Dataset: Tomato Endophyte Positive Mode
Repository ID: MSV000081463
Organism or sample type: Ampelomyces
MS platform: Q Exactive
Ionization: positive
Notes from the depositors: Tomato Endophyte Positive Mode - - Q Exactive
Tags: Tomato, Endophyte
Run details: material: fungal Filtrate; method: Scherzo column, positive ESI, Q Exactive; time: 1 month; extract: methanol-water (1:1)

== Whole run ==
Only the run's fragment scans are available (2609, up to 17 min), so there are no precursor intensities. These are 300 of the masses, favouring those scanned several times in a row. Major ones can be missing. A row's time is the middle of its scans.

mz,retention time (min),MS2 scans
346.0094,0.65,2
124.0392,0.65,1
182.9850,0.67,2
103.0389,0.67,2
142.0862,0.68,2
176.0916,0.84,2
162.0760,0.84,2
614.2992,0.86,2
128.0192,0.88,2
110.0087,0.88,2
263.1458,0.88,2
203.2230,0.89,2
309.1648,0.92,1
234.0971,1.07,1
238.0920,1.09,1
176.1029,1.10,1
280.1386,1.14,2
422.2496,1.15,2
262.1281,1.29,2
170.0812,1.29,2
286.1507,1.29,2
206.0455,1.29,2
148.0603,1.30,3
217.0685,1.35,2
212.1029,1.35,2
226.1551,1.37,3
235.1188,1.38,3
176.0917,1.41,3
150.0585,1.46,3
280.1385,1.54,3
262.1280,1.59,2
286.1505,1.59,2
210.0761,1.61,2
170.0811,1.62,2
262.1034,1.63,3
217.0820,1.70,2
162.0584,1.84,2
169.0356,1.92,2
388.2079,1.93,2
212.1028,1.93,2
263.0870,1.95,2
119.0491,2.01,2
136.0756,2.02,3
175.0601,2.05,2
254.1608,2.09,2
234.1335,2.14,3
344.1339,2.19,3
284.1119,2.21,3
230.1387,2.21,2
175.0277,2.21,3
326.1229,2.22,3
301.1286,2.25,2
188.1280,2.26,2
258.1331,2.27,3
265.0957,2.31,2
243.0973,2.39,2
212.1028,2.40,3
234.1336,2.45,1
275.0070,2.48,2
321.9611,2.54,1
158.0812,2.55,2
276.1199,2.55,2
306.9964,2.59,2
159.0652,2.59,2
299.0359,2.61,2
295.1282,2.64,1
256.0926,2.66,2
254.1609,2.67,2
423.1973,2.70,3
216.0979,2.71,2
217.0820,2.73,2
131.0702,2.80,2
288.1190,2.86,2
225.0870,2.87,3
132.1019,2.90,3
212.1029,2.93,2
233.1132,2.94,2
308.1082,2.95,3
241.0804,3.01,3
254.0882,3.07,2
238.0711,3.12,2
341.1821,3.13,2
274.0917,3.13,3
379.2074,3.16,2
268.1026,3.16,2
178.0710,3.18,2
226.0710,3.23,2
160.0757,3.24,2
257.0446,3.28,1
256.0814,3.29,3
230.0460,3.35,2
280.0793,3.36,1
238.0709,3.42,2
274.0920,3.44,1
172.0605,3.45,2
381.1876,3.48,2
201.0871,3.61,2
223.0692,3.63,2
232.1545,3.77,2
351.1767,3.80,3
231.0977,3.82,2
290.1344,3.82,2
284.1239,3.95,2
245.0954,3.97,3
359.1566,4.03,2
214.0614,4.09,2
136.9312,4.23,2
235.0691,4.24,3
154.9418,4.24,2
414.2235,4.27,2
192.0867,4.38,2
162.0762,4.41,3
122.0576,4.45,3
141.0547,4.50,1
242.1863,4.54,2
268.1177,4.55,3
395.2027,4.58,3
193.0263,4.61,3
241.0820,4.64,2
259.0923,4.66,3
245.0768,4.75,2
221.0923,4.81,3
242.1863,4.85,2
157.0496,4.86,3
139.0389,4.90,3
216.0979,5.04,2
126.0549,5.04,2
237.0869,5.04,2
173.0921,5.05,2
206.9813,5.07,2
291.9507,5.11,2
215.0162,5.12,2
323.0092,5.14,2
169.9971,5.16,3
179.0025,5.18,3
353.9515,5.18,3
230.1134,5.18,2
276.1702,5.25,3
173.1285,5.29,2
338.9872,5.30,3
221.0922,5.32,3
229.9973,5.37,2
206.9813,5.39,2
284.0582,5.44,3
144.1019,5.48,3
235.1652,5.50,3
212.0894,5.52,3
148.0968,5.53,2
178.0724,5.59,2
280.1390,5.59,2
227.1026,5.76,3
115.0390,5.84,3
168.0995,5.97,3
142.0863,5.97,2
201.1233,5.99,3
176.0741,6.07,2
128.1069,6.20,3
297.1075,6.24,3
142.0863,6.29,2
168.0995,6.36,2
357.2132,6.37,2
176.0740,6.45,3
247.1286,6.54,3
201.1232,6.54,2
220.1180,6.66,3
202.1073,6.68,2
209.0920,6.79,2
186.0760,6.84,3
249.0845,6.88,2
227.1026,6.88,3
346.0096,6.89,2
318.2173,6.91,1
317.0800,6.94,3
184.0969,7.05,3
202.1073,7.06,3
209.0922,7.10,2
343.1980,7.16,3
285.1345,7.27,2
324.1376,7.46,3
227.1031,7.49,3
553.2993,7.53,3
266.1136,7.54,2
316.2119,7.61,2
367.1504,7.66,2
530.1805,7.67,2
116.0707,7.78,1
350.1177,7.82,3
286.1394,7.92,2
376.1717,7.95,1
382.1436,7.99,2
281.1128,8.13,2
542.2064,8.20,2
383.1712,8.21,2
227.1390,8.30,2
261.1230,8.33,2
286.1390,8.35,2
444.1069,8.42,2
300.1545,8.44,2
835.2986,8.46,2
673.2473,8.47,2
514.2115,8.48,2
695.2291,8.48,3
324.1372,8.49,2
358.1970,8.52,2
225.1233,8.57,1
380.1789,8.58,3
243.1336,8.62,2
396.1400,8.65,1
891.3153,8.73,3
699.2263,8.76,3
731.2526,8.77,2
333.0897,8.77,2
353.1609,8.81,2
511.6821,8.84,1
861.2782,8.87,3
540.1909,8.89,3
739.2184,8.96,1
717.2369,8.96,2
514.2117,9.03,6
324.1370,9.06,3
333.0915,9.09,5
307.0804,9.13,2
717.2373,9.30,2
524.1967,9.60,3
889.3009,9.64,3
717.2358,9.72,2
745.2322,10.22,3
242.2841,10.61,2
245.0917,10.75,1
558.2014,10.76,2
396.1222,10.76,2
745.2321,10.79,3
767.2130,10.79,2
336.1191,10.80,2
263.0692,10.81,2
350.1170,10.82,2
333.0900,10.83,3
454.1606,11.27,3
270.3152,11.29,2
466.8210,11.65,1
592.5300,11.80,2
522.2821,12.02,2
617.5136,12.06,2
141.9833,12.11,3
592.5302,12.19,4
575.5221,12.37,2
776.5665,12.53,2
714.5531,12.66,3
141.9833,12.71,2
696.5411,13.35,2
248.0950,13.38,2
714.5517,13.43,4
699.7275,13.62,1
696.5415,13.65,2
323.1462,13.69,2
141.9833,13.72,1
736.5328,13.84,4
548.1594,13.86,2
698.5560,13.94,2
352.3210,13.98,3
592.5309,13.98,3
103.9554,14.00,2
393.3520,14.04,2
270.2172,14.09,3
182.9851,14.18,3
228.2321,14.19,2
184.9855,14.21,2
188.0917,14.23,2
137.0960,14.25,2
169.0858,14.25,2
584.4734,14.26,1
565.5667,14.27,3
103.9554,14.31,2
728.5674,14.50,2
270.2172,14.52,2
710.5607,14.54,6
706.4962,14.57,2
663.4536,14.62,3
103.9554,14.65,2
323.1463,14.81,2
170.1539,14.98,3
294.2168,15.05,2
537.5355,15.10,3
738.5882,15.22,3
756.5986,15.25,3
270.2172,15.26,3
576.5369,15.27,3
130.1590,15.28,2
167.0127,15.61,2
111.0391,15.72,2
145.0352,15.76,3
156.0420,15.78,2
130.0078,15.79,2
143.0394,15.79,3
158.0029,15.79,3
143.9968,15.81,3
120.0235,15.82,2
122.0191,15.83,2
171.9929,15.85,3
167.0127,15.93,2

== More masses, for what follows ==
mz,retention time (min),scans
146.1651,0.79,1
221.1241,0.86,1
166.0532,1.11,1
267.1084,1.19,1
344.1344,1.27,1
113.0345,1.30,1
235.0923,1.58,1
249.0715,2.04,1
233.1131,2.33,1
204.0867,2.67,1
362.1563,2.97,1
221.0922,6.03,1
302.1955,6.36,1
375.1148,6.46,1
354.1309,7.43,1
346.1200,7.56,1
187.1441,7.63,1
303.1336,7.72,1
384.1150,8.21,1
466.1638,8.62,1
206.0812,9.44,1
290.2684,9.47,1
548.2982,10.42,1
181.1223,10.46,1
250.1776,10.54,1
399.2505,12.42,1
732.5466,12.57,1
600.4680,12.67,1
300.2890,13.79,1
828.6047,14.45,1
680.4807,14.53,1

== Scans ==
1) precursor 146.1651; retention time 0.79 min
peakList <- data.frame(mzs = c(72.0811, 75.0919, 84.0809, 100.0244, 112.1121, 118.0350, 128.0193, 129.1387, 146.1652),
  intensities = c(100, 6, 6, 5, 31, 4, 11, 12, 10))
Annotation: C7H19N3, seen as [M+H]+. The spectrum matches spermidine, NCCCCNCCCN (MSI level 2).
Peak formulas, by exact mass:
- 72.0811 C4H10N+ (piece *CCCCN)
- 75.0919 C3H11N2+
- 129.1387 C7H17N2+
- 146.1652 precursor

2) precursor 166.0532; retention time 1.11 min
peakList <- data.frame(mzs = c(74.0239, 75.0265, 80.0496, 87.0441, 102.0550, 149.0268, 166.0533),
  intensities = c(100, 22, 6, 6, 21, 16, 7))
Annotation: C5H11NO3S, seen as [M+H]+. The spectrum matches Methionine sulfoxide, CS(=O)CCC(N)C(=O)O (MSI level 2).
Peak formulas, by exact mass:
- 74.0239 C2H4NO2+
- 102.0550 C4H8NO2+ (piece *CCC(N)C(=O)O)
- 149.0268 C5H9O3S+
- 166.0533 precursor

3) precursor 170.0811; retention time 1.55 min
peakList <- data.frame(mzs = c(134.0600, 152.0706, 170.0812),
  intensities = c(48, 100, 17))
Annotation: C8H11NO3, seen as [M+H]+; assigned to pyridoxine, Cc1ncc(CO)c(CO)c1O. Confidence 0.91. Likely class: Pyridines and derivatives.
Structure candidates for C8H11NO3 [M+H]+, most likely first:
- pyridoxine, Cc1ncc(CO)c(CO)c1O 0.91
- none of these 0.09
Peak formulas, by exact mass:
- 134.0600 C8H8NO+
- 152.0706 C8H10NO2+
- 170.0812 precursor

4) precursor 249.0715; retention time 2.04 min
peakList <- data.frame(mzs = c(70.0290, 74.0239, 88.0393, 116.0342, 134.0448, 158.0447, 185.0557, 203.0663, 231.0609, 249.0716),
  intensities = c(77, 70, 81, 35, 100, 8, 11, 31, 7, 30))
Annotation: [M+H]+ of C8H12N2O7. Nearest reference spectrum Aspartyl-Aspartate, NC(CC(=O)O)C(=O)NC(CC(=O)O)C(=O)O; the fit is partial, so an isomer is as likely.
Peak formulas, by exact mass:
- 70.0290 C3H4NO+
- 74.0239 C2H4NO2+
- 88.0393 C3H6NO2+
- 116.0342 C4H6NO3+
- 134.0448 C4H8NO4+
- 158.0447 C6H8NO4+
- 185.0557 C7H9N2O4+
- 203.0663 C7H11N2O5+
- 231.0609 C8H11N2O6+
- 249.0716 precursor

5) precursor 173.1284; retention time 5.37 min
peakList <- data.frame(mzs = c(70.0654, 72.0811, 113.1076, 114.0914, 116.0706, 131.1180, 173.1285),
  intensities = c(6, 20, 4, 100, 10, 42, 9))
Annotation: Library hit: N-(4-acetamidobutyl)acetamide; C8H16N2O2; [M+H]+; CC(=O)NCCCCNC(C)=O.
Peak formulas, by exact mass:
- 70.0654 C4H8N+
- 72.0811 C4H10N+
- 113.1076 C6H13N2+
- 114.0914 C6H12NO+ (piece *CCCCNC(C)=O)
- 116.0706 C5H10NO2+
- 131.1180 C6H15N2O+
- 173.1285 precursor

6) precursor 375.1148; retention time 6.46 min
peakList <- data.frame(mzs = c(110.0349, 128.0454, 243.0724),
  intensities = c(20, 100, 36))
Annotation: [M+H]+ of C13H18N4O9; a weak lead is Nc1c(C(=O)NC(CC(=O)O)C(=O)O)ncn1C1OC(CO)C(O)C1O or something close to it. Confidence 0.52.
Structure candidates for C13H18N4O9 [M+H]+, most likely first:
- Nc1c(C(=O)NC(CC(=O)O)C(=O)O)ncn1C1OC(CO)C(O)C1O 0.49
- none of these 0.51
Peak formulas, by exact mass:
- 110.0349 C4H4N3O+
- 128.0454 C4H6N3O2+
- 243.0724 C8H11N4O5+

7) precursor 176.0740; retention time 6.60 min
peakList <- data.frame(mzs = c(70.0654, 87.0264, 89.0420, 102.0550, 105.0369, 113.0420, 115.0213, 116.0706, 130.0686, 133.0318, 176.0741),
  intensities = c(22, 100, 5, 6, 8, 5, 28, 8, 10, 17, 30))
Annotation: [M+H]+ of C7H13NO2S; best candidate, uncertain: 2,5,5-trimethylthiazolidine-4-carboxylic acid, CC1NC(C(=O)O)C(C)(C)S1. Confidence 0.66. Likely class: Carboxylic acids and derivatives.
Structure candidates for C7H13NO2S [M+H]+, most likely first:
- 2,5,5-trimethylthiazolidine-4-carboxylic acid, CC1NC(C(=O)O)C(C)(C)S1 0.66
- 5,6-dimethylthiomorpholine-3-carboxylic acid, CC1NC(C(=O)O)CSC1C 0.04
- none of these 0.30
Peak formulas, by exact mass:
- 70.0654 C4H8N+
- 87.0264 C4H7S+
- 89.0420 C4H9S+
- 102.0550 C4H8NO2+
- 105.0369 C4H9OS+
- 113.0420 C6H9S+
- 115.0213 C5H7OS+
- 116.0706 C5H10NO2+
- 130.0686 C6H12NS+
- 133.0318 C5H9O2S+
- 176.0741 precursor

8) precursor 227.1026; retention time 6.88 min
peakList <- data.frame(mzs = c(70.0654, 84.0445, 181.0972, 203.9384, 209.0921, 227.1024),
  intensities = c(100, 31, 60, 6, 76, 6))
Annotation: [M+H]+ of C10H14N2O4; a weak lead is Cyclo(Pro-Glu), O=C(O)CCC1NC(=O)C2CCCN2C1=O or something close to it. Confidence 0.62.
Peak formulas, by exact mass:
- 70.0654 C4H8N+
- 84.0445 C4H6NO+
- 181.0972 C9H13N2O2+
- 209.0921 C10H13N2O3+
- 227.1024 precursor

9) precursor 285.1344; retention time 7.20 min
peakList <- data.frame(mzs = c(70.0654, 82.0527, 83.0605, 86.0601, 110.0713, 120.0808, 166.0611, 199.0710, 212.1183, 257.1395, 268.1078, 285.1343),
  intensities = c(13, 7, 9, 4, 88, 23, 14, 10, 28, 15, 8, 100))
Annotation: [M+H]+ of C15H16N4O2; probably CYCLO(-HIS-PHE), O=C1NC(Cc2cnc[nH]2)C(=O)NC1Cc1ccccc1 or a near isomer. Confidence 0.70.
Peak formulas, by exact mass:
- 70.0654 C4H8N+
- 83.0605 C4H7N2+
- 86.0601 C4H8NO+
- 110.0713 C5H8N3+
- 120.0808 C8H10N+
- 166.0611 C7H8N3O2+
- 212.1183 C13H14N3+
- 257.1395 C14H17N4O+
- 268.1078 C15H14N3O2+
- 285.1343 precursor

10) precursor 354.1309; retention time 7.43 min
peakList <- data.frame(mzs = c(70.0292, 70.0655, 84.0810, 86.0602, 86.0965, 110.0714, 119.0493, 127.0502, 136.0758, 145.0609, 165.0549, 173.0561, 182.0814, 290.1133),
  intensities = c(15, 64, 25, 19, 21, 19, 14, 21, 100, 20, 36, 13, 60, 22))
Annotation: [M+H]+ of C15H19N3O7; a weak lead is Asp-Gly-Tyr, NC(CC(=O)O)C(=O)NCC(=O)NC(Cc1ccc(O)cc1)C(=O)O or something close to it. Confidence 0.56.
Peak formulas, by exact mass:
- 70.0292 C3H4NO+
- 70.0655 C4H8N+
- 84.0810 C5H10N+
- 86.0602 C4H8NO+
- 86.0965 C5H12N+
- 110.0714 C5H8N3+
- 119.0493 C8H7O+
- 127.0502 C5H7N2O2+
- 136.0758 C8H10NO+
- 145.0609 C5H9N2O3+
- 165.0549 C9H9O3+
- 173.0561 C6H9N2O4+
- 182.0814 C9H12NO3+
- 290.1133 C14H16N3O4+

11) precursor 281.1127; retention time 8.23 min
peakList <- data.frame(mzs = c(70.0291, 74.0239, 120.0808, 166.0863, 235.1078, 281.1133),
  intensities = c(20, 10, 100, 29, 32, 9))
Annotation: [M+H]+ of C13H16N2O5; best candidate, uncertain: beta-aspartyl-phenylalanine, NC(CC(=O)NC(Cc1ccccc1)C(=O)O)C(=O)O. Confidence 0.62.
Structure candidates for C13H16N2O5 [M+H]+, most likely first:
- beta-aspartyl-phenylalanine, NC(CC(=O)NC(Cc1ccccc1)C(=O)O)C(=O)O 0.62
- Asp-Phe, NC(CC(=O)O)C(=O)NC(Cc1ccccc1)C(=O)O 0.05
- none of these 0.33
Peak formulas, by exact mass:
- 70.0291 C3H4NO+
- 74.0239 C2H4NO2+
- 120.0808 C8H10N+
- 166.0863 C9H12NO2+
- 235.1078 C12H15N2O3+
- 281.1133 precursor

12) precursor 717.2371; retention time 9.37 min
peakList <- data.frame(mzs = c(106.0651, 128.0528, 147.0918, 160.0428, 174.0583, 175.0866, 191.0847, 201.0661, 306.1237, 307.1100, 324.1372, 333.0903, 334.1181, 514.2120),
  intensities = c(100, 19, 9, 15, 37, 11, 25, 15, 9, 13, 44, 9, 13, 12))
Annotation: [M+H]+ of C32H40N6O9S2; a weak lead is CC1(C)SC(CN(C(=O)O)C(=O)C(NC(=O)C(NC(=O)C(N)c2ccccc2)C2NC(C(=O)O)C(C)(C)S2)c2ccccc2)NC1C(=O)O or something close to it. Confidence 0.51. Likely class: Carboxylic acids and derivatives.
Structure candidates for C32H40N6O9S2 [M+H]+, most likely first:
- CC1(C)SC(CN(C(=O)O)C(=O)C(NC(=O)C(NC(=O)C(N)c2ccccc2)C2NC(C(=O)O)C(C)(C)S2)c2ccccc2)NC1C(=O)O 0.40
- CC1(C)SC(C(NC(=O)C(NC(=O)C(NC(=O)C(N)c2ccccc2)C2NC(C(=O)O)C(C)(C)S2)c2ccccc2)C(=O)O)NC1C(=O)O 0.16
- none of these 0.44
Peak formulas, by exact mass:
- 106.0651 C7H8N+
- 128.0528 C6H10NS+
- 147.0918 C9H11N2+
- 160.0428 C6H10NO2S+
- 174.0583 C7H12NO2S+
- 175.0866 C10H11N2O+

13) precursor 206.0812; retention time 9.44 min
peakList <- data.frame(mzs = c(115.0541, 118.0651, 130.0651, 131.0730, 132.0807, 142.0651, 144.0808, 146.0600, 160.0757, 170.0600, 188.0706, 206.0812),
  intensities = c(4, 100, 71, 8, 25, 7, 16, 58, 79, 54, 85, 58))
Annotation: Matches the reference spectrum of Indolelactic acid. Formula C11H11NO3, ion [M+H]+, structure O=C(O)C(O)Cc1c[nH]c2ccccc12.
Peak formulas, by exact mass:
- 115.0541 C9H7+
- 118.0651 C8H8N+ (piece *c1c[nH]c2ccccc12)
- 130.0651 C9H8N+ indolylmethyl (quinolinium)
- 132.0807 C9H10N+ (piece *Cc1c[nH]c2ccccc12)
- 142.0651 C10H8N+
- 144.0808 C10H10N+
- 146.0600 C9H8NO+
- 160.0757 C10H10NO+
- 170.0600 C11H8NO+
- 188.0706 C11H10NO2+
- 206.0812 precursor

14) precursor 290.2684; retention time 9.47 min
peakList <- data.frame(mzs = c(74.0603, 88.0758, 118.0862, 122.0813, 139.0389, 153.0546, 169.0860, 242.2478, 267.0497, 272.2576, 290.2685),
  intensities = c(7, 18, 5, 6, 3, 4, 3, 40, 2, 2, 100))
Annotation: [M+H]+ of C16H35NO3; a weak lead is N,N-bis(2-hydroxyethyl)dodecan-1-amine oxide, CCCCCCCCCCCC[N+]([O-])(CCO)CCO or something close to it. Confidence 0.52.
Peak formulas, by exact mass:
- 74.0603 C3H8NO+
- 88.0758 C4H10NO+
- 118.0862 C5H12NO2+
- 122.0813 C4H12NO3+
- 242.2478 C15H32NO+
- 272.2576 C16H34NO2+
- 290.2685 precursor

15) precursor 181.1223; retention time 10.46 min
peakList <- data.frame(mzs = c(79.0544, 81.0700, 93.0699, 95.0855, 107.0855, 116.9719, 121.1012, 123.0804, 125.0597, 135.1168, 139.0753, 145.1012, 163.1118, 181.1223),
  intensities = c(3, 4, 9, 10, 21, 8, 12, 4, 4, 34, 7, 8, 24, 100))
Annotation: Neutral formula C11H16O2 ([M+H]+); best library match Dihydroactinidiolide, SMILES CC1(C)CCCC2(C)OC(=O)C=C12.
Peak formulas, by exact mass:
- 79.0544 C6H7+
- 81.0700 C6H9+
- 93.0699 C7H9+
- 95.0855 C7H11+
- 107.0855 C8H11+
- 121.1012 C9H13+
- 123.0804 C8H11O+
- 125.0597 C7H9O2+
- 135.1168 C10H15+
- 139.0753 C8H11O2+
- 145.1012 C11H13+
- 163.1118 C11H15O+
- 181.1223 precursor

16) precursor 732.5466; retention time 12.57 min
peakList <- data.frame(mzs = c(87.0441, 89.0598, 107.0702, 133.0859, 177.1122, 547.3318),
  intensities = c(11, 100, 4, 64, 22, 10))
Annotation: [M+NH4]+ of C36H74O13; a weak lead is CCCCCCCCCCCCOCCOCCOCCOCCOCCOCCOCCOCCOCCOCCOCCOCCO or something close to it. Confidence 0.52.
Structure candidates for C36H74O13 [M+NH4]+, most likely first:
- CCCCCCCCCCCCOCCOCCOCCOCCOCCOCCOCCOCCOCCOCCOCCOCCO 0.32
- none of these 0.68
Peak formulas, by exact mass:
- 87.0441 C4H7O2+
- 89.0598 C4H9O2+
- 107.0702 C4H11O3+
- 133.0859 C6H13O3+
- 177.1122 C8H17O4+
- 547.3318 C24H51O13+

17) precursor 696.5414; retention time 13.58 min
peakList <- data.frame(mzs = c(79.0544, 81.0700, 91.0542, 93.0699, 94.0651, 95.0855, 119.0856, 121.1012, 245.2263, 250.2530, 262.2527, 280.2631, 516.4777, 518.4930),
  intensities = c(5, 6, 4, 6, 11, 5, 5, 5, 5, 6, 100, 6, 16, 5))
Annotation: Tentatively the lipid HexCer 34:3;O2 (C40H73NO8, [M+H]+). Confidence 0.56.
Peak formulas, by exact mass:
- 79.0544 C6H7+
- 81.0700 C6H9+
- 91.0542 C7H7+
- 93.0699 C7H9+
- 94.0651 C6H8N+
- 95.0855 C7H11+
- 119.0856 C9H11+
- 121.1012 C9H13+
- 245.2263 C18H29+
- 250.2530 C17H32N+
- 262.2527 C18H32N+
- 280.2631 C18H34NO+
- 516.4777 C34H62NO2+
- 518.4930 C34H64NO2+

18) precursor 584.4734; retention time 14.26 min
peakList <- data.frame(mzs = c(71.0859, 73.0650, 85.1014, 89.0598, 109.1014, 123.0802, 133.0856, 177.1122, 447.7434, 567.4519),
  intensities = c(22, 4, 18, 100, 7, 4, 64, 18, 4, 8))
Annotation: [M+NH4]+ of C30H62O9; a weak lead is CCCCCCCCCCCCCCOCCOCCOCCOCCOCCOCCOCCOCCO or something close to it. Confidence 0.58. Likely class: Organooxygen compounds.
Peak formulas, by exact mass:
- 71.0859 C5H11+
- 73.0650 C4H9O+
- 85.1014 C6H13+
- 89.0598 C4H9O2+
- 109.1014 C8H13+
- 123.0802 C8H11O+
- 133.0856 C6H13O3+
- 177.1122 C8H17O4+

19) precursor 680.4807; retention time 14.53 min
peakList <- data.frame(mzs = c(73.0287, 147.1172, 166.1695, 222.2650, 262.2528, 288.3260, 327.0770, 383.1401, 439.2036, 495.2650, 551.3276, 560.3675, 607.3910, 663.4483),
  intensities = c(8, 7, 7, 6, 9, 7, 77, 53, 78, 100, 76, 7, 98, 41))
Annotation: Likely Tris(2,4-di-tert-butylphenyl)phosphate, CC(C)(C)c1ccc(OP(=O)(Oc2ccc(C(C)(C)C)cc2C(C)(C)C)Oc2ccc(C(C)(C)C)cc2C(C)(C)C)c(C(C)(C)C)c1 (C42H63O4P, [M+NH4]+). Confidence 0.82.
Structure candidates for C42H63O4P [M+NH4]+, most likely first:
- Tris(2,4-di-tert-butylphenyl)phosphate, CC(C)(C)c1ccc(OP(=O)(Oc2ccc(C(C)(C)C)cc2C(C)(C)C)Oc2ccc(C(C)(C)C)cc2C(C)(C)C)c(C(C)(C)C)c1 0.82
- none of these 0.18
Peak formulas, by exact mass:
- 147.1172 C11H15+
- 262.2528 C18H32N+
- 327.0770 C18H16O4P+
- 383.1401 C22H24O4P+
- 439.2036 C26H32O4P+
- 495.2650 C30H40O4P+
- 551.3276 C34H48O4P+
- 607.3910 C38H56O4P+

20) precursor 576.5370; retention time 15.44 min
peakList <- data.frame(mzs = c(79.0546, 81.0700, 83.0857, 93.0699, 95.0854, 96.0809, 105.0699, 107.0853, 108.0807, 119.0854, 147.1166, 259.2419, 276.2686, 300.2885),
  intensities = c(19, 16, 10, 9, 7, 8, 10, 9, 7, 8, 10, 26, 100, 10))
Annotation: Lipid Cer 37:3;O2 (C37H69NO3, [M+H]+); chains and positions are not fixed. Confidence 0.91.
Peak formulas, by exact mass:
- 79.0546 C6H7+
- 81.0700 C6H9+
- 83.0857 C6H11+
- 93.0699 C7H9+
- 95.0854 C7H11+
- 96.0809 C6H10N+
- 105.0699 C8H9+
- 107.0853 C8H11+
- 108.0807 C7H10N+
- 119.0854 C9H11+
- 147.1166 C11H15+
- 259.2419 C19H31+
- 276.2686 C19H34N+

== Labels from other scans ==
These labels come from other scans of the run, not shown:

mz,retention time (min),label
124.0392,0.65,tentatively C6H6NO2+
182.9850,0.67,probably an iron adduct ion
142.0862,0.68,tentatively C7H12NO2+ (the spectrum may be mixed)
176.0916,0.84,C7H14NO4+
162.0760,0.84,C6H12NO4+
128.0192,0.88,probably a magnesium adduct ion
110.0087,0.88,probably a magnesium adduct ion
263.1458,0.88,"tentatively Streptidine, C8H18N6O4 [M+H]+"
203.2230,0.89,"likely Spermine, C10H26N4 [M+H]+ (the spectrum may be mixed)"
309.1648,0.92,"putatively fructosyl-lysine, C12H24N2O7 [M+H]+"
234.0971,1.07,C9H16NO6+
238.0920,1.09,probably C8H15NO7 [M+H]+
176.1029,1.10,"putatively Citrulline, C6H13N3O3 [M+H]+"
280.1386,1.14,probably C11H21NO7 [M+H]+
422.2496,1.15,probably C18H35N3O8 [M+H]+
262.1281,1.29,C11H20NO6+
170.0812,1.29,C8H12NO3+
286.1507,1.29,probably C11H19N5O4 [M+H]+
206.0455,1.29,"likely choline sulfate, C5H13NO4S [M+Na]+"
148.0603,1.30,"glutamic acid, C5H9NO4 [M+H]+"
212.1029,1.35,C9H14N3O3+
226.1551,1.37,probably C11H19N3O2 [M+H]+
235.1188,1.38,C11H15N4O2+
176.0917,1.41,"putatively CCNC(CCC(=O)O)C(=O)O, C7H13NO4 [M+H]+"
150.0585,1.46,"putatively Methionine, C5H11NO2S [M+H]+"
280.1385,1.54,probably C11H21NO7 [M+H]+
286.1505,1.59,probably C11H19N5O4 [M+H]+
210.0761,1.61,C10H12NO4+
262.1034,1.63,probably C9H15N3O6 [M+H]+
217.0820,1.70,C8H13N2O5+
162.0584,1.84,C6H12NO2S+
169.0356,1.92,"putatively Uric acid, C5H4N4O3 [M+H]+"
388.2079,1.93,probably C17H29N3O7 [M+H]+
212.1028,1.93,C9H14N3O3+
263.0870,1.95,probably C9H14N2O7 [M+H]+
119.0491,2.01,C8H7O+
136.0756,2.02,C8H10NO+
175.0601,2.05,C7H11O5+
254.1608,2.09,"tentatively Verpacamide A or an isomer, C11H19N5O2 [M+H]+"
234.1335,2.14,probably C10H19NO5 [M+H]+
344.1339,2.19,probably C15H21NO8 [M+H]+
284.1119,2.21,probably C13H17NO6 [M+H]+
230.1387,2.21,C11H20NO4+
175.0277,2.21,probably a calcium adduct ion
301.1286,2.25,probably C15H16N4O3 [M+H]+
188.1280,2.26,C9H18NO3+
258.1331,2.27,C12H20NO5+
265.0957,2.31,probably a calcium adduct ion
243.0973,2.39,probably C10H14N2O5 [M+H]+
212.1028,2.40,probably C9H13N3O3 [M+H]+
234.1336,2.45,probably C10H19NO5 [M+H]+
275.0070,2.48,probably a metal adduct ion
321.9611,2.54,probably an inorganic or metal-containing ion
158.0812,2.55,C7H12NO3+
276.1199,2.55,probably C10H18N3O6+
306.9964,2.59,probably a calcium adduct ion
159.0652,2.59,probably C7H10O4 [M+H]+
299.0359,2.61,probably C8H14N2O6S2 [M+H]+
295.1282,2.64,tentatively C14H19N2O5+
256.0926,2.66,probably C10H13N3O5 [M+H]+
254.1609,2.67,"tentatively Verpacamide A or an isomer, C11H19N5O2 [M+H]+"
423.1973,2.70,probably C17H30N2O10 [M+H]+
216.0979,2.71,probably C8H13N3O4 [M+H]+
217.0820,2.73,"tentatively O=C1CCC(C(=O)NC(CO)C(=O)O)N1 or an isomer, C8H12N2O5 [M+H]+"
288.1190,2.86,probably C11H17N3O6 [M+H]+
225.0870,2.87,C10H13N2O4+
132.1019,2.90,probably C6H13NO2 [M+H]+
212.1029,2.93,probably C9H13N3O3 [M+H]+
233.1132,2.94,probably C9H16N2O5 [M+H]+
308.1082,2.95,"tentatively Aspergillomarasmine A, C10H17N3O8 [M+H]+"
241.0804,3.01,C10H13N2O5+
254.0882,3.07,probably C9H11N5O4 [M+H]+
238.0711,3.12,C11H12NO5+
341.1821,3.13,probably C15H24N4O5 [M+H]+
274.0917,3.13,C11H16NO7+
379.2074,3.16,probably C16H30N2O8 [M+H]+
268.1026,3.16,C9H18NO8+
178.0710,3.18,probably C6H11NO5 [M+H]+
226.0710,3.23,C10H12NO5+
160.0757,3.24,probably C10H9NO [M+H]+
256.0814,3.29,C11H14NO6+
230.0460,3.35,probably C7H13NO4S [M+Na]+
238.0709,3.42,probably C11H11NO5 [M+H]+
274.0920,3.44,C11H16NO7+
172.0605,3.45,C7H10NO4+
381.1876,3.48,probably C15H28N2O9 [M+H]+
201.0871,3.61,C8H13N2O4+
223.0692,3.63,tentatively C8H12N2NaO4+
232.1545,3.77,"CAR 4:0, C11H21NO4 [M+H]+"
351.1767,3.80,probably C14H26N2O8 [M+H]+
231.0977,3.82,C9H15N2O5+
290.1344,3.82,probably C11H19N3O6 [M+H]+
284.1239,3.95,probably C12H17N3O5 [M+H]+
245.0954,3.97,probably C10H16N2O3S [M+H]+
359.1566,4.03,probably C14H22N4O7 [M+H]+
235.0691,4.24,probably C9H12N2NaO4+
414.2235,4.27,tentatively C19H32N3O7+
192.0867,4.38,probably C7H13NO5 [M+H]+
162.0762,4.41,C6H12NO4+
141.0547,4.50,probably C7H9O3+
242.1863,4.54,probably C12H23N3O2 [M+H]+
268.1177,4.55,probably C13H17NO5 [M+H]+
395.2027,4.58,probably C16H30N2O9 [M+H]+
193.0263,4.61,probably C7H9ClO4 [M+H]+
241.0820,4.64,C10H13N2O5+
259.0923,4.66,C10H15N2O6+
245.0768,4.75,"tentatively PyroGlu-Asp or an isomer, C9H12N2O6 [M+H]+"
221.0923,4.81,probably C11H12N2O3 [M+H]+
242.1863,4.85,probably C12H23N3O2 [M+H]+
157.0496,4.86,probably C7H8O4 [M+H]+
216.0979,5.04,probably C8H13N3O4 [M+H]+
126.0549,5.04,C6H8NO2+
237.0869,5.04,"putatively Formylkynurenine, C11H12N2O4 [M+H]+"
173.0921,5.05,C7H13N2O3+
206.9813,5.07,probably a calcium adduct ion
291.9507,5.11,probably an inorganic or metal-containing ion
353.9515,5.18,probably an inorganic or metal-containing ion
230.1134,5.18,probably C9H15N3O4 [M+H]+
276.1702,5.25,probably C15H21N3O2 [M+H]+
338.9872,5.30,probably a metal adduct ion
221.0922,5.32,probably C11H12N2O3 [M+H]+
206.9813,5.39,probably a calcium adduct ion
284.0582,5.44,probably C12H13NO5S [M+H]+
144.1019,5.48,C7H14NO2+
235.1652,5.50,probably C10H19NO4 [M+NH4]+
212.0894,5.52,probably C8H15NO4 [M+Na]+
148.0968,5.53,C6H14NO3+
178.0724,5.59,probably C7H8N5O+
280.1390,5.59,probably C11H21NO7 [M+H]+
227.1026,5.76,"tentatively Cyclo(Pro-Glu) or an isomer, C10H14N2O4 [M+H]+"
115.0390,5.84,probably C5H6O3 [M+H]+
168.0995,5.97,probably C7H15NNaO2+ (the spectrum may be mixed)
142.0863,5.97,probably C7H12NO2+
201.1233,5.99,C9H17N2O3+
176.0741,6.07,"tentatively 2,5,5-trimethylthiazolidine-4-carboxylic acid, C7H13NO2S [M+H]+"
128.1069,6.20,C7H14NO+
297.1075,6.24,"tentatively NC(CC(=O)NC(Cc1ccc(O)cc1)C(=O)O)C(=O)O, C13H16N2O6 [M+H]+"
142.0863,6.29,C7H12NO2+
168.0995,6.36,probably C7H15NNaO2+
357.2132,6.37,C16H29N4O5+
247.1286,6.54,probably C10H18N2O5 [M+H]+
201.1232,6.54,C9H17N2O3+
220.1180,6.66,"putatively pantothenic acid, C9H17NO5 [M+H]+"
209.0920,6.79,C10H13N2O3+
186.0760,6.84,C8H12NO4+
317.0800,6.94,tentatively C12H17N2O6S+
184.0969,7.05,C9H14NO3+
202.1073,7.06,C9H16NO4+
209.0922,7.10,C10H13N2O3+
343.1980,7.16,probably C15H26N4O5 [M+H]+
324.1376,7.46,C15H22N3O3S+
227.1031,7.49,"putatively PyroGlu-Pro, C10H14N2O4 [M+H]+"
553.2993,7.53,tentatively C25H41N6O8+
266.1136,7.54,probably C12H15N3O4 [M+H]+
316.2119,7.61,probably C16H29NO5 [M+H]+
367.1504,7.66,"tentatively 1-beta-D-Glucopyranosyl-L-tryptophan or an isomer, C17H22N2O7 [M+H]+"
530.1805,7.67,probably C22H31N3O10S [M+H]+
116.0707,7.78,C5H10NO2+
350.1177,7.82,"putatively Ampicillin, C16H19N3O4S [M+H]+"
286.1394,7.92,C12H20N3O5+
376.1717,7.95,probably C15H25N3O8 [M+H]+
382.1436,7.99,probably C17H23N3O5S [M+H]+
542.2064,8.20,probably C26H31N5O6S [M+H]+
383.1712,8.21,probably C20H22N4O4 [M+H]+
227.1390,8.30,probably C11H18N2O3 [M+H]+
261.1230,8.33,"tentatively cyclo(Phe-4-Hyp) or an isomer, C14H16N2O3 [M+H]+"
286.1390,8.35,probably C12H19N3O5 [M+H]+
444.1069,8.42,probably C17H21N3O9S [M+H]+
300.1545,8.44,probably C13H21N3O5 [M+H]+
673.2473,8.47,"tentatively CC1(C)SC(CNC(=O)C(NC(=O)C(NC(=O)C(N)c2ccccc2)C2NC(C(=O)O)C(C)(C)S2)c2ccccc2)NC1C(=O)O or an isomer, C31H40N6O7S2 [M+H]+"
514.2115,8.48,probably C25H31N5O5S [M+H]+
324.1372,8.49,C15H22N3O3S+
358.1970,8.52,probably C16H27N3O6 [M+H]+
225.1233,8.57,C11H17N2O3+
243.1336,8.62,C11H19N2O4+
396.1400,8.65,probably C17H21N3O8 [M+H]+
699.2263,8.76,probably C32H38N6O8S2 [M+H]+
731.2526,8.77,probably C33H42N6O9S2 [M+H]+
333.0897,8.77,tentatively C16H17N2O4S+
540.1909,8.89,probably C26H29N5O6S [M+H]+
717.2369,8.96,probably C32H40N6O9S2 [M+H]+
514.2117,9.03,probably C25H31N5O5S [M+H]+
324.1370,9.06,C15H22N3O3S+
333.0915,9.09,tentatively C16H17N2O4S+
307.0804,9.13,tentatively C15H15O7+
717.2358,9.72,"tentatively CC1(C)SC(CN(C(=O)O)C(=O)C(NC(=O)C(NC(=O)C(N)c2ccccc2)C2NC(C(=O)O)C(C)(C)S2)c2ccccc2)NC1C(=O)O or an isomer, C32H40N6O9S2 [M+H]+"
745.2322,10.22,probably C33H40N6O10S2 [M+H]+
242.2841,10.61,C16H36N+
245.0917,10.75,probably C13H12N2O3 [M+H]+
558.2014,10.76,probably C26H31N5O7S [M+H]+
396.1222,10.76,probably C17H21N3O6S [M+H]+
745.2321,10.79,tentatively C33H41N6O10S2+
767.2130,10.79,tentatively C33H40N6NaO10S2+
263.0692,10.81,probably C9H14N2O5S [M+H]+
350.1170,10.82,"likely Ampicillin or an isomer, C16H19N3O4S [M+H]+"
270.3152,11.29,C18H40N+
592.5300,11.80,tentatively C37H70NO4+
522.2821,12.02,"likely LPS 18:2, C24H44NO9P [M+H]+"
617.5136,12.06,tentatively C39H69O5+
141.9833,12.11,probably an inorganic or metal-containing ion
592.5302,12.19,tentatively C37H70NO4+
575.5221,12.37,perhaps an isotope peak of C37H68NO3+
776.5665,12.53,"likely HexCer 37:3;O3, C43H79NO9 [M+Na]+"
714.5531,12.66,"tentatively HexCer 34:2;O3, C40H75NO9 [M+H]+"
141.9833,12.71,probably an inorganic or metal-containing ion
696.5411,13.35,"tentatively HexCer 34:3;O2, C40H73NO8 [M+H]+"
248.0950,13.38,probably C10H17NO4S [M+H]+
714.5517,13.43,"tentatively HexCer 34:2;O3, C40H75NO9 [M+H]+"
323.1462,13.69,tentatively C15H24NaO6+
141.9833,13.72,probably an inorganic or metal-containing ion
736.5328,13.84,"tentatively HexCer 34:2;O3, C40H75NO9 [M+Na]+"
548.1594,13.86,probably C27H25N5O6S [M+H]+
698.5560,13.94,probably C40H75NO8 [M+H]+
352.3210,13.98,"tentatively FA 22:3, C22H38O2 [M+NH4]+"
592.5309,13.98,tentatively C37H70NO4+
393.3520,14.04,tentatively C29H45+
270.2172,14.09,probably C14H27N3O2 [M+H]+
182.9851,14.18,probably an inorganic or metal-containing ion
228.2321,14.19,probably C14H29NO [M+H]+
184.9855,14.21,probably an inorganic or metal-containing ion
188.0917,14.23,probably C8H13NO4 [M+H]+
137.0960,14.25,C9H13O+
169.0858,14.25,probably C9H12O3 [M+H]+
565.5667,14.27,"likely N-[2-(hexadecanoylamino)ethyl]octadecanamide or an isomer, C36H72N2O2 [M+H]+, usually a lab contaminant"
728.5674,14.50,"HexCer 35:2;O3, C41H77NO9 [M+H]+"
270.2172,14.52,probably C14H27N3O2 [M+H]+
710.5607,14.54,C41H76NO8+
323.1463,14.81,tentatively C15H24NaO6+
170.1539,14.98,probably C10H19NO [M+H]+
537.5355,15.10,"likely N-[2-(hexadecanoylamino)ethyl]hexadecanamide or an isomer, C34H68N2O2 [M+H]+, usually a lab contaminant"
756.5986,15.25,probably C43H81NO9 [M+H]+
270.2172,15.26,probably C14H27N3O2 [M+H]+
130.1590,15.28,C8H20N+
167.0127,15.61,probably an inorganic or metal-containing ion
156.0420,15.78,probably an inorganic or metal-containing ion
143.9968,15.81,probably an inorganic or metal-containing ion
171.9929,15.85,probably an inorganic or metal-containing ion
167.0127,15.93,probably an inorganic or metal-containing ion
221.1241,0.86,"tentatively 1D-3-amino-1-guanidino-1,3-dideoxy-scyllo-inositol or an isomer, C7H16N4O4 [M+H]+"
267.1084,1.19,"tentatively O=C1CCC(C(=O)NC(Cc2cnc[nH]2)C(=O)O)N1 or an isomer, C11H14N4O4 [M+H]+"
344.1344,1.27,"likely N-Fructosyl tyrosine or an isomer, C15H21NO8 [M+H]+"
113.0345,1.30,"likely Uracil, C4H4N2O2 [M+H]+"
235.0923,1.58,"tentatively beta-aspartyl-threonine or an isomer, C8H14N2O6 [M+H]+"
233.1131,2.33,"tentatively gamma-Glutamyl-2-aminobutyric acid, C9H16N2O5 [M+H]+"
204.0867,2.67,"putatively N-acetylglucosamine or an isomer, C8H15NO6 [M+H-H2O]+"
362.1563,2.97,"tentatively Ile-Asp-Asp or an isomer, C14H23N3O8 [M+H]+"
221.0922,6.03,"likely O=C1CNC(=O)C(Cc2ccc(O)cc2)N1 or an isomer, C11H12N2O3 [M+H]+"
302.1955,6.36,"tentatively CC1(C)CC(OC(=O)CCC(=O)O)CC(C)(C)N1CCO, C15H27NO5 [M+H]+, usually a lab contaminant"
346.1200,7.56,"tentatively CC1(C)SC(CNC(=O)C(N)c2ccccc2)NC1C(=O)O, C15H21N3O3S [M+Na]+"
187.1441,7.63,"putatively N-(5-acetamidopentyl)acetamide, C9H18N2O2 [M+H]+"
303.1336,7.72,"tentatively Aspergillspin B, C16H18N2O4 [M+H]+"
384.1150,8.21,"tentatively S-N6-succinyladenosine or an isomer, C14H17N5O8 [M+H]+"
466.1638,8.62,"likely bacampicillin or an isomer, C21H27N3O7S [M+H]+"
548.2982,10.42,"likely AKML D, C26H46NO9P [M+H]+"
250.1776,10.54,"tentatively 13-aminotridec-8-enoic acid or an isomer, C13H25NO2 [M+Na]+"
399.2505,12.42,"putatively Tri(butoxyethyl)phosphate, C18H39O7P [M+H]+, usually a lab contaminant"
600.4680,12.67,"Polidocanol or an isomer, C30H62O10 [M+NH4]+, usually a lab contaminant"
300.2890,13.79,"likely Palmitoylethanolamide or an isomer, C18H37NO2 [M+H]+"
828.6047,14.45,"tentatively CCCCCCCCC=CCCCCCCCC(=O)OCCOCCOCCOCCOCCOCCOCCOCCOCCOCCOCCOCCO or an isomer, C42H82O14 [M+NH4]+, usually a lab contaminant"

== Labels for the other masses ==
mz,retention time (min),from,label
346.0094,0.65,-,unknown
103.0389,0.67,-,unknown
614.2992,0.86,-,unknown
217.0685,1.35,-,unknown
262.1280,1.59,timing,probably [M+H-H2O]+ of the molecule that gives 280.1385 (C11H21NO7)
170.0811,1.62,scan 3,"pyridoxine, C8H11NO3 [M+H]+"
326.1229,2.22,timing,probably [M+H-H2O]+ of the molecule that gives 344.1339 (C15H21NO8)
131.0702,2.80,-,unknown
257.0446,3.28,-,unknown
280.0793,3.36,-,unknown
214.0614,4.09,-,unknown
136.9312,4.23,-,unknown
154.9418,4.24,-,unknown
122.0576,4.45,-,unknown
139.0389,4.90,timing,probably [M+H-H2O]+ of the molecule that gives 157.0496 (C7H8O4)
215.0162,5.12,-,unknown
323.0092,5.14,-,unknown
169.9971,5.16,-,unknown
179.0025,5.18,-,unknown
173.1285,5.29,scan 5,"putatively N-(4-acetamidobutyl)acetamide, C8H16N2O2 [M+H]+"
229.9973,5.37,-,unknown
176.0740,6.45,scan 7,"tentatively 2,5,5-trimethylthiazolidine-4-carboxylic acid, C7H13NO2S [M+H]+"
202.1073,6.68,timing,probably [M+H-H2O]+ of the molecule that gives 220.1180 (putatively pantothenic acid)
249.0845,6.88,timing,probably [M+Na]+ of the molecule that gives 227.1026 (tentatively Cyclo(Pro-Glu) or an isomer)
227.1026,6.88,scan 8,"tentatively Cyclo(Pro-Glu) or an isomer, C10H14N2O4 [M+H]+"
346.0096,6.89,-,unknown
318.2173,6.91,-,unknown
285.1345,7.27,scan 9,"likely CYCLO(-HIS-PHE) or an isomer, C15H16N4O2 [M+H]+"
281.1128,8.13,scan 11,"tentatively beta-aspartyl-phenylalanine, C13H16N2O5 [M+H]+"
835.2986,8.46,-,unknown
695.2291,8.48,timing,probably [M+Na]+ of the molecule that gives 673.2473 (C31H40N6O7S2)
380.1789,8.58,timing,probably [M+Na]+ of the molecule that gives 358.1970 (C16H27N3O6)
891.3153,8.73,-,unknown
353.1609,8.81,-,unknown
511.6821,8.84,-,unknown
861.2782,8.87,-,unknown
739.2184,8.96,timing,probably [M+Na]+ of the molecule that gives 717.2369 (C32H40N6O9S2)
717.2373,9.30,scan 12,"tentatively CC1(C)SC(CN(C(=O)O)C(=O)C(NC(=O)C(NC(=O)C(N)c2ccccc2)C2NC(C(=O)O)C(C)(C)S2)c2ccccc2)NC1C(=O)O or an isomer, C32H40N6O9S2 [M+H]+"
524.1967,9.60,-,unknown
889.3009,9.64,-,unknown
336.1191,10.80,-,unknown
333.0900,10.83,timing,probably [M+H-NH3]+ of the molecule that gives 350.1170 (likely Ampicillin or an isomer)
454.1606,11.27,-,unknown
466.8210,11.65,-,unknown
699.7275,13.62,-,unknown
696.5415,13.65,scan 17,"tentatively HexCer 34:3;O2, C40H73NO8 [M+H]+"
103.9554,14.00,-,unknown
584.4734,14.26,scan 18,"tentatively CCCCCCCCCCCCCCOCCOCCOCCOCCOCCOCCOCCOCCO or an isomer, C30H62O9 [M+NH4]+, usually a lab contaminant"
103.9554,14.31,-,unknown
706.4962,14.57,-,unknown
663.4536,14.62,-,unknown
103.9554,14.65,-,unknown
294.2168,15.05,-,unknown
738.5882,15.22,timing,probably [M+H-H2O]+ of the molecule that gives 756.5986 (C43H81NO9)
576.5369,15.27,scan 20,"Cer 37:3;O2, C37H69NO3 [M+H]+"
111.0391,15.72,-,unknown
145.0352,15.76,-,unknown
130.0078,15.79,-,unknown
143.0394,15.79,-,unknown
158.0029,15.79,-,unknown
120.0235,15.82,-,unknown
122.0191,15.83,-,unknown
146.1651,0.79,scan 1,"putatively spermidine, C7H19N3 [M+H]+"
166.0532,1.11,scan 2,"putatively Methionine sulfoxide, C5H11NO3S [M+H]+"
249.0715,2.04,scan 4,"tentatively Aspartyl-Aspartate or an isomer, C8H12N2O7 [M+H]+"
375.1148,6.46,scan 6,"tentatively Nc1c(C(=O)NC(CC(=O)O)C(=O)O)ncn1C1OC(CO)C(O)C1O or an isomer, C13H18N4O9 [M+H]+"
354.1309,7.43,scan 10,"tentatively Asp-Gly-Tyr or an isomer, C15H19N3O7 [M+H]+"
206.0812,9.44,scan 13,"putatively Indolelactic acid, C11H11NO3 [M+H]+"
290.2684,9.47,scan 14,"tentatively N,N-bis(2-hydroxyethyl)dodecan-1-amine oxide or an isomer, C16H35NO3 [M+H]+, usually a lab contaminant"
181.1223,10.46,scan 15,"putatively Dihydroactinidiolide, C11H16O2 [M+H]+"
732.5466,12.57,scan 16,"tentatively CCCCCCCCCCCCOCCOCCOCCOCCOCCOCCOCCOCCOCCOCCOCCOCCO or an isomer, C36H74O13 [M+NH4]+, usually a lab contaminant"
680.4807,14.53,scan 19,"likely Tris(2,4-di-tert-butylphenyl)phosphate, C42H63O4P [M+NH4]+, usually a lab contaminant"

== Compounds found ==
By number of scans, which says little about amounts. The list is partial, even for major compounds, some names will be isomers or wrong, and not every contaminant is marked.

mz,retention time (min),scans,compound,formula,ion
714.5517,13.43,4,tentatively HexCer 34:2;O3,C40H75NO9,[M+H]+
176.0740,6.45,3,"tentatively 2,5,5-trimethylthiazolidine-4-carboxylic acid",C7H13NO2S,[M+H]+
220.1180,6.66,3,putatively pantothenic acid,C9H17NO5,[M+H]+
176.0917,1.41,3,putatively CCNC(CCC(=O)O)C(=O)O,C7H13NO4,[M+H]+
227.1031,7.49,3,putatively PyroGlu-Pro,C10H14N2O4,[M+H]+
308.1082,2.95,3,tentatively Aspergillomarasmine A,C10H17N3O8,[M+H]+
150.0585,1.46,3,putatively Methionine,C5H11NO2S,[M+H]+
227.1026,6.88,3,tentatively Cyclo(Pro-Glu) or an isomer,C10H14N2O4,[M+H]+
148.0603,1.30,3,glutamic acid,C5H9NO4,[M+H]+
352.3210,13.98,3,tentatively FA 22:3,C22H38O2,[M+NH4]+
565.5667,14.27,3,"likely N-[2-(hexadecanoylamino)ethyl]octadecanamide or an isomer, usually a lab contaminant",C36H72N2O2,[M+H]+
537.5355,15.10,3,"likely N-[2-(hexadecanoylamino)ethyl]hexadecanamide or an isomer, usually a lab contaminant",C34H68N2O2,[M+H]+
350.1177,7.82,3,putatively Ampicillin,C16H19N3O4S,[M+H]+
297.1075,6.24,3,tentatively NC(CC(=O)NC(Cc1ccc(O)cc1)C(=O)O)C(=O)O,C13H16N2O6,[M+H]+
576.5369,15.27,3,Cer 37:3;O2,C37H69NO3,[M+H]+
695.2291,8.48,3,tentatively CC1(C)SC(CNC(=O)C(NC(=O)C(NC(=O)C(N)c2ccccc2)C2NC(C(=O)O)C(C)(C)S2)c2ccccc2)NC1C(=O)O or an isomer,C31H40N6O7S2,probably [M+Na]+
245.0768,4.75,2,tentatively PyroGlu-Asp or an isomer,C9H12N2O6,[M+H]+
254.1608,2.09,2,tentatively Verpacamide A or an isomer,C11H19N5O2,[M+H]+
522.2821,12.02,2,likely LPS 18:2,C24H44NO9P,[M+H]+
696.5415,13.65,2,tentatively HexCer 34:3;O2,C40H73NO8,[M+H]+
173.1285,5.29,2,putatively N-(4-acetamidobutyl)acetamide,C8H16N2O2,[M+H]+
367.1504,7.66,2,tentatively 1-beta-D-Glucopyranosyl-L-tryptophan or an isomer,C17H22N2O7,[M+H]+
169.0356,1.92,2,putatively Uric acid,C5H4N4O3,[M+H]+
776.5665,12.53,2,likely HexCer 37:3;O3,C43H79NO9,[M+Na]+
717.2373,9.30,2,tentatively CC1(C)SC(CN(C(=O)O)C(=O)C(NC(=O)C(NC(=O)C(N)c2ccccc2)C2NC(C(=O)O)C(C)(C)S2)c2ccccc2)NC1C(=O)O or an isomer,C32H40N6O9S2,[M+H]+
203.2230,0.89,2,likely Spermine (the spectrum may be mixed),C10H26N4,[M+H]+
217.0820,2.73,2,tentatively O=C1CCC(C(=O)NC(CO)C(=O)O)N1 or an isomer,C8H12N2O5,[M+H]+
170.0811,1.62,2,pyridoxine,C8H11NO3,[M+H]+
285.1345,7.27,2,likely CYCLO(-HIS-PHE) or an isomer,C15H16N4O2,[M+H]+
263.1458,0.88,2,tentatively Streptidine,C8H18N6O4,[M+H]+
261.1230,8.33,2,tentatively cyclo(Phe-4-Hyp) or an isomer,C14H16N2O3,[M+H]+
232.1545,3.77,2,CAR 4:0,C11H21NO4,[M+H]+
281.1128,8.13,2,tentatively beta-aspartyl-phenylalanine,C13H16N2O5,[M+H]+
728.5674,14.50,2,HexCer 35:2;O3,C41H77NO9,[M+H]+
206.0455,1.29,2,likely choline sulfate,C5H13NO4S,[M+Na]+
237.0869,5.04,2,putatively Formylkynurenine,C11H12N2O4,[M+H]+
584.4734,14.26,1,"tentatively CCCCCCCCCCCCCCOCCOCCOCCOCCOCCOCCOCCOCCO or an isomer, usually a lab contaminant",C30H62O9,[M+NH4]+
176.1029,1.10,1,putatively Citrulline,C6H13N3O3,[M+H]+
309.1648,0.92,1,putatively fructosyl-lysine,C12H24N2O7,[M+H]+
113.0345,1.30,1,likely Uracil,C4H4N2O2,[M+H]+
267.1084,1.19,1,tentatively O=C1CCC(C(=O)NC(Cc2cnc[nH]2)C(=O)O)N1 or an isomer,C11H14N4O4,[M+H]+
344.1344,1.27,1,likely N-Fructosyl tyrosine or an isomer,C15H21NO8,[M+H]+
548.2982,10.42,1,likely AKML D,C26H46NO9P,[M+H]+
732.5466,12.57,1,"tentatively CCCCCCCCCCCCOCCOCCOCCOCCOCCOCCOCCOCCOCCOCCOCCOCCO or an isomer, usually a lab contaminant",C36H74O13,[M+NH4]+
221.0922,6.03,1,likely O=C1CNC(=O)C(Cc2ccc(O)cc2)N1 or an isomer,C11H12N2O3,[M+H]+
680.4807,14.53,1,"likely Tris(2,4-di-tert-butylphenyl)phosphate, usually a lab contaminant",C42H63O4P,[M+NH4]+
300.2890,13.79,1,likely Palmitoylethanolamide or an isomer,C18H37NO2,[M+H]+
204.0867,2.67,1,putatively N-acetylglucosamine or an isomer,C8H15NO6,[M+H-H2O]+
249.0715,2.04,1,tentatively Aspartyl-Aspartate or an isomer,C8H12N2O7,[M+H]+
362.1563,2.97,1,tentatively Ile-Asp-Asp or an isomer,C14H23N3O8,[M+H]+
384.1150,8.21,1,tentatively S-N6-succinyladenosine or an isomer,C14H17N5O8,[M+H]+
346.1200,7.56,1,tentatively CC1(C)SC(CNC(=O)C(N)c2ccccc2)NC1C(=O)O,C15H21N3O3S,[M+Na]+
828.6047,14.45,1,"tentatively CCCCCCCCC=CCCCCCCCC(=O)OCCOCCOCCOCCOCCOCCOCCOCCOCCOCCOCCOCCO or an isomer, usually a lab contaminant",C42H82O14,[M+NH4]+
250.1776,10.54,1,tentatively 13-aminotridec-8-enoic acid or an isomer,C13H25NO2,[M+Na]+
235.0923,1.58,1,tentatively beta-aspartyl-threonine or an isomer,C8H14N2O6,[M+H]+
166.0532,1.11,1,putatively Methionine sulfoxide,C5H11NO3S,[M+H]+
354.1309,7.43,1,tentatively Asp-Gly-Tyr or an isomer,C15H19N3O7,[M+H]+
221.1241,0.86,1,"tentatively 1D-3-amino-1-guanidino-1,3-dideoxy-scyllo-inositol or an isomer",C7H16N4O4,[M+H]+
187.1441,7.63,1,putatively N-(5-acetamidopentyl)acetamide,C9H18N2O2,[M+H]+
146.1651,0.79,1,putatively spermidine,C7H19N3,[M+H]+
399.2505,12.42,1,"putatively Tri(butoxyethyl)phosphate, usually a lab contaminant",C18H39O7P,[M+H]+
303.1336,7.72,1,tentatively Aspergillspin B,C16H18N2O4,[M+H]+
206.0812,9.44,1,putatively Indolelactic acid,C11H11NO3,[M+H]+
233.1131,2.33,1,tentatively gamma-Glutamyl-2-aminobutyric acid,C9H16N2O5,[M+H]+
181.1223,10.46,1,putatively Dihydroactinidiolide,C11H16O2,[M+H]+
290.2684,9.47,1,"tentatively N,N-bis(2-hydroxyethyl)dodecan-1-amine oxide or an isomer, usually a lab contaminant",C16H35NO3,[M+H]+
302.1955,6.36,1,"tentatively CC1(C)CC(OC(=O)CCC(=O)O)CC(C)(C)N1CCO, usually a lab contaminant",C15H27NO5,[M+H]+
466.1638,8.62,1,likely bacampicillin or an isomer,C21H27N3O7S,[M+H]+
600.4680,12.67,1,"Polidocanol or an isomer, usually a lab contaminant",C30H62O10,[M+NH4]+
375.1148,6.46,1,tentatively Nc1c(C(=O)NC(CC(=O)O)C(=O)O)ncn1C1OC(CO)C(O)C1O or an isomer,C13H18N4O9,[M+H]+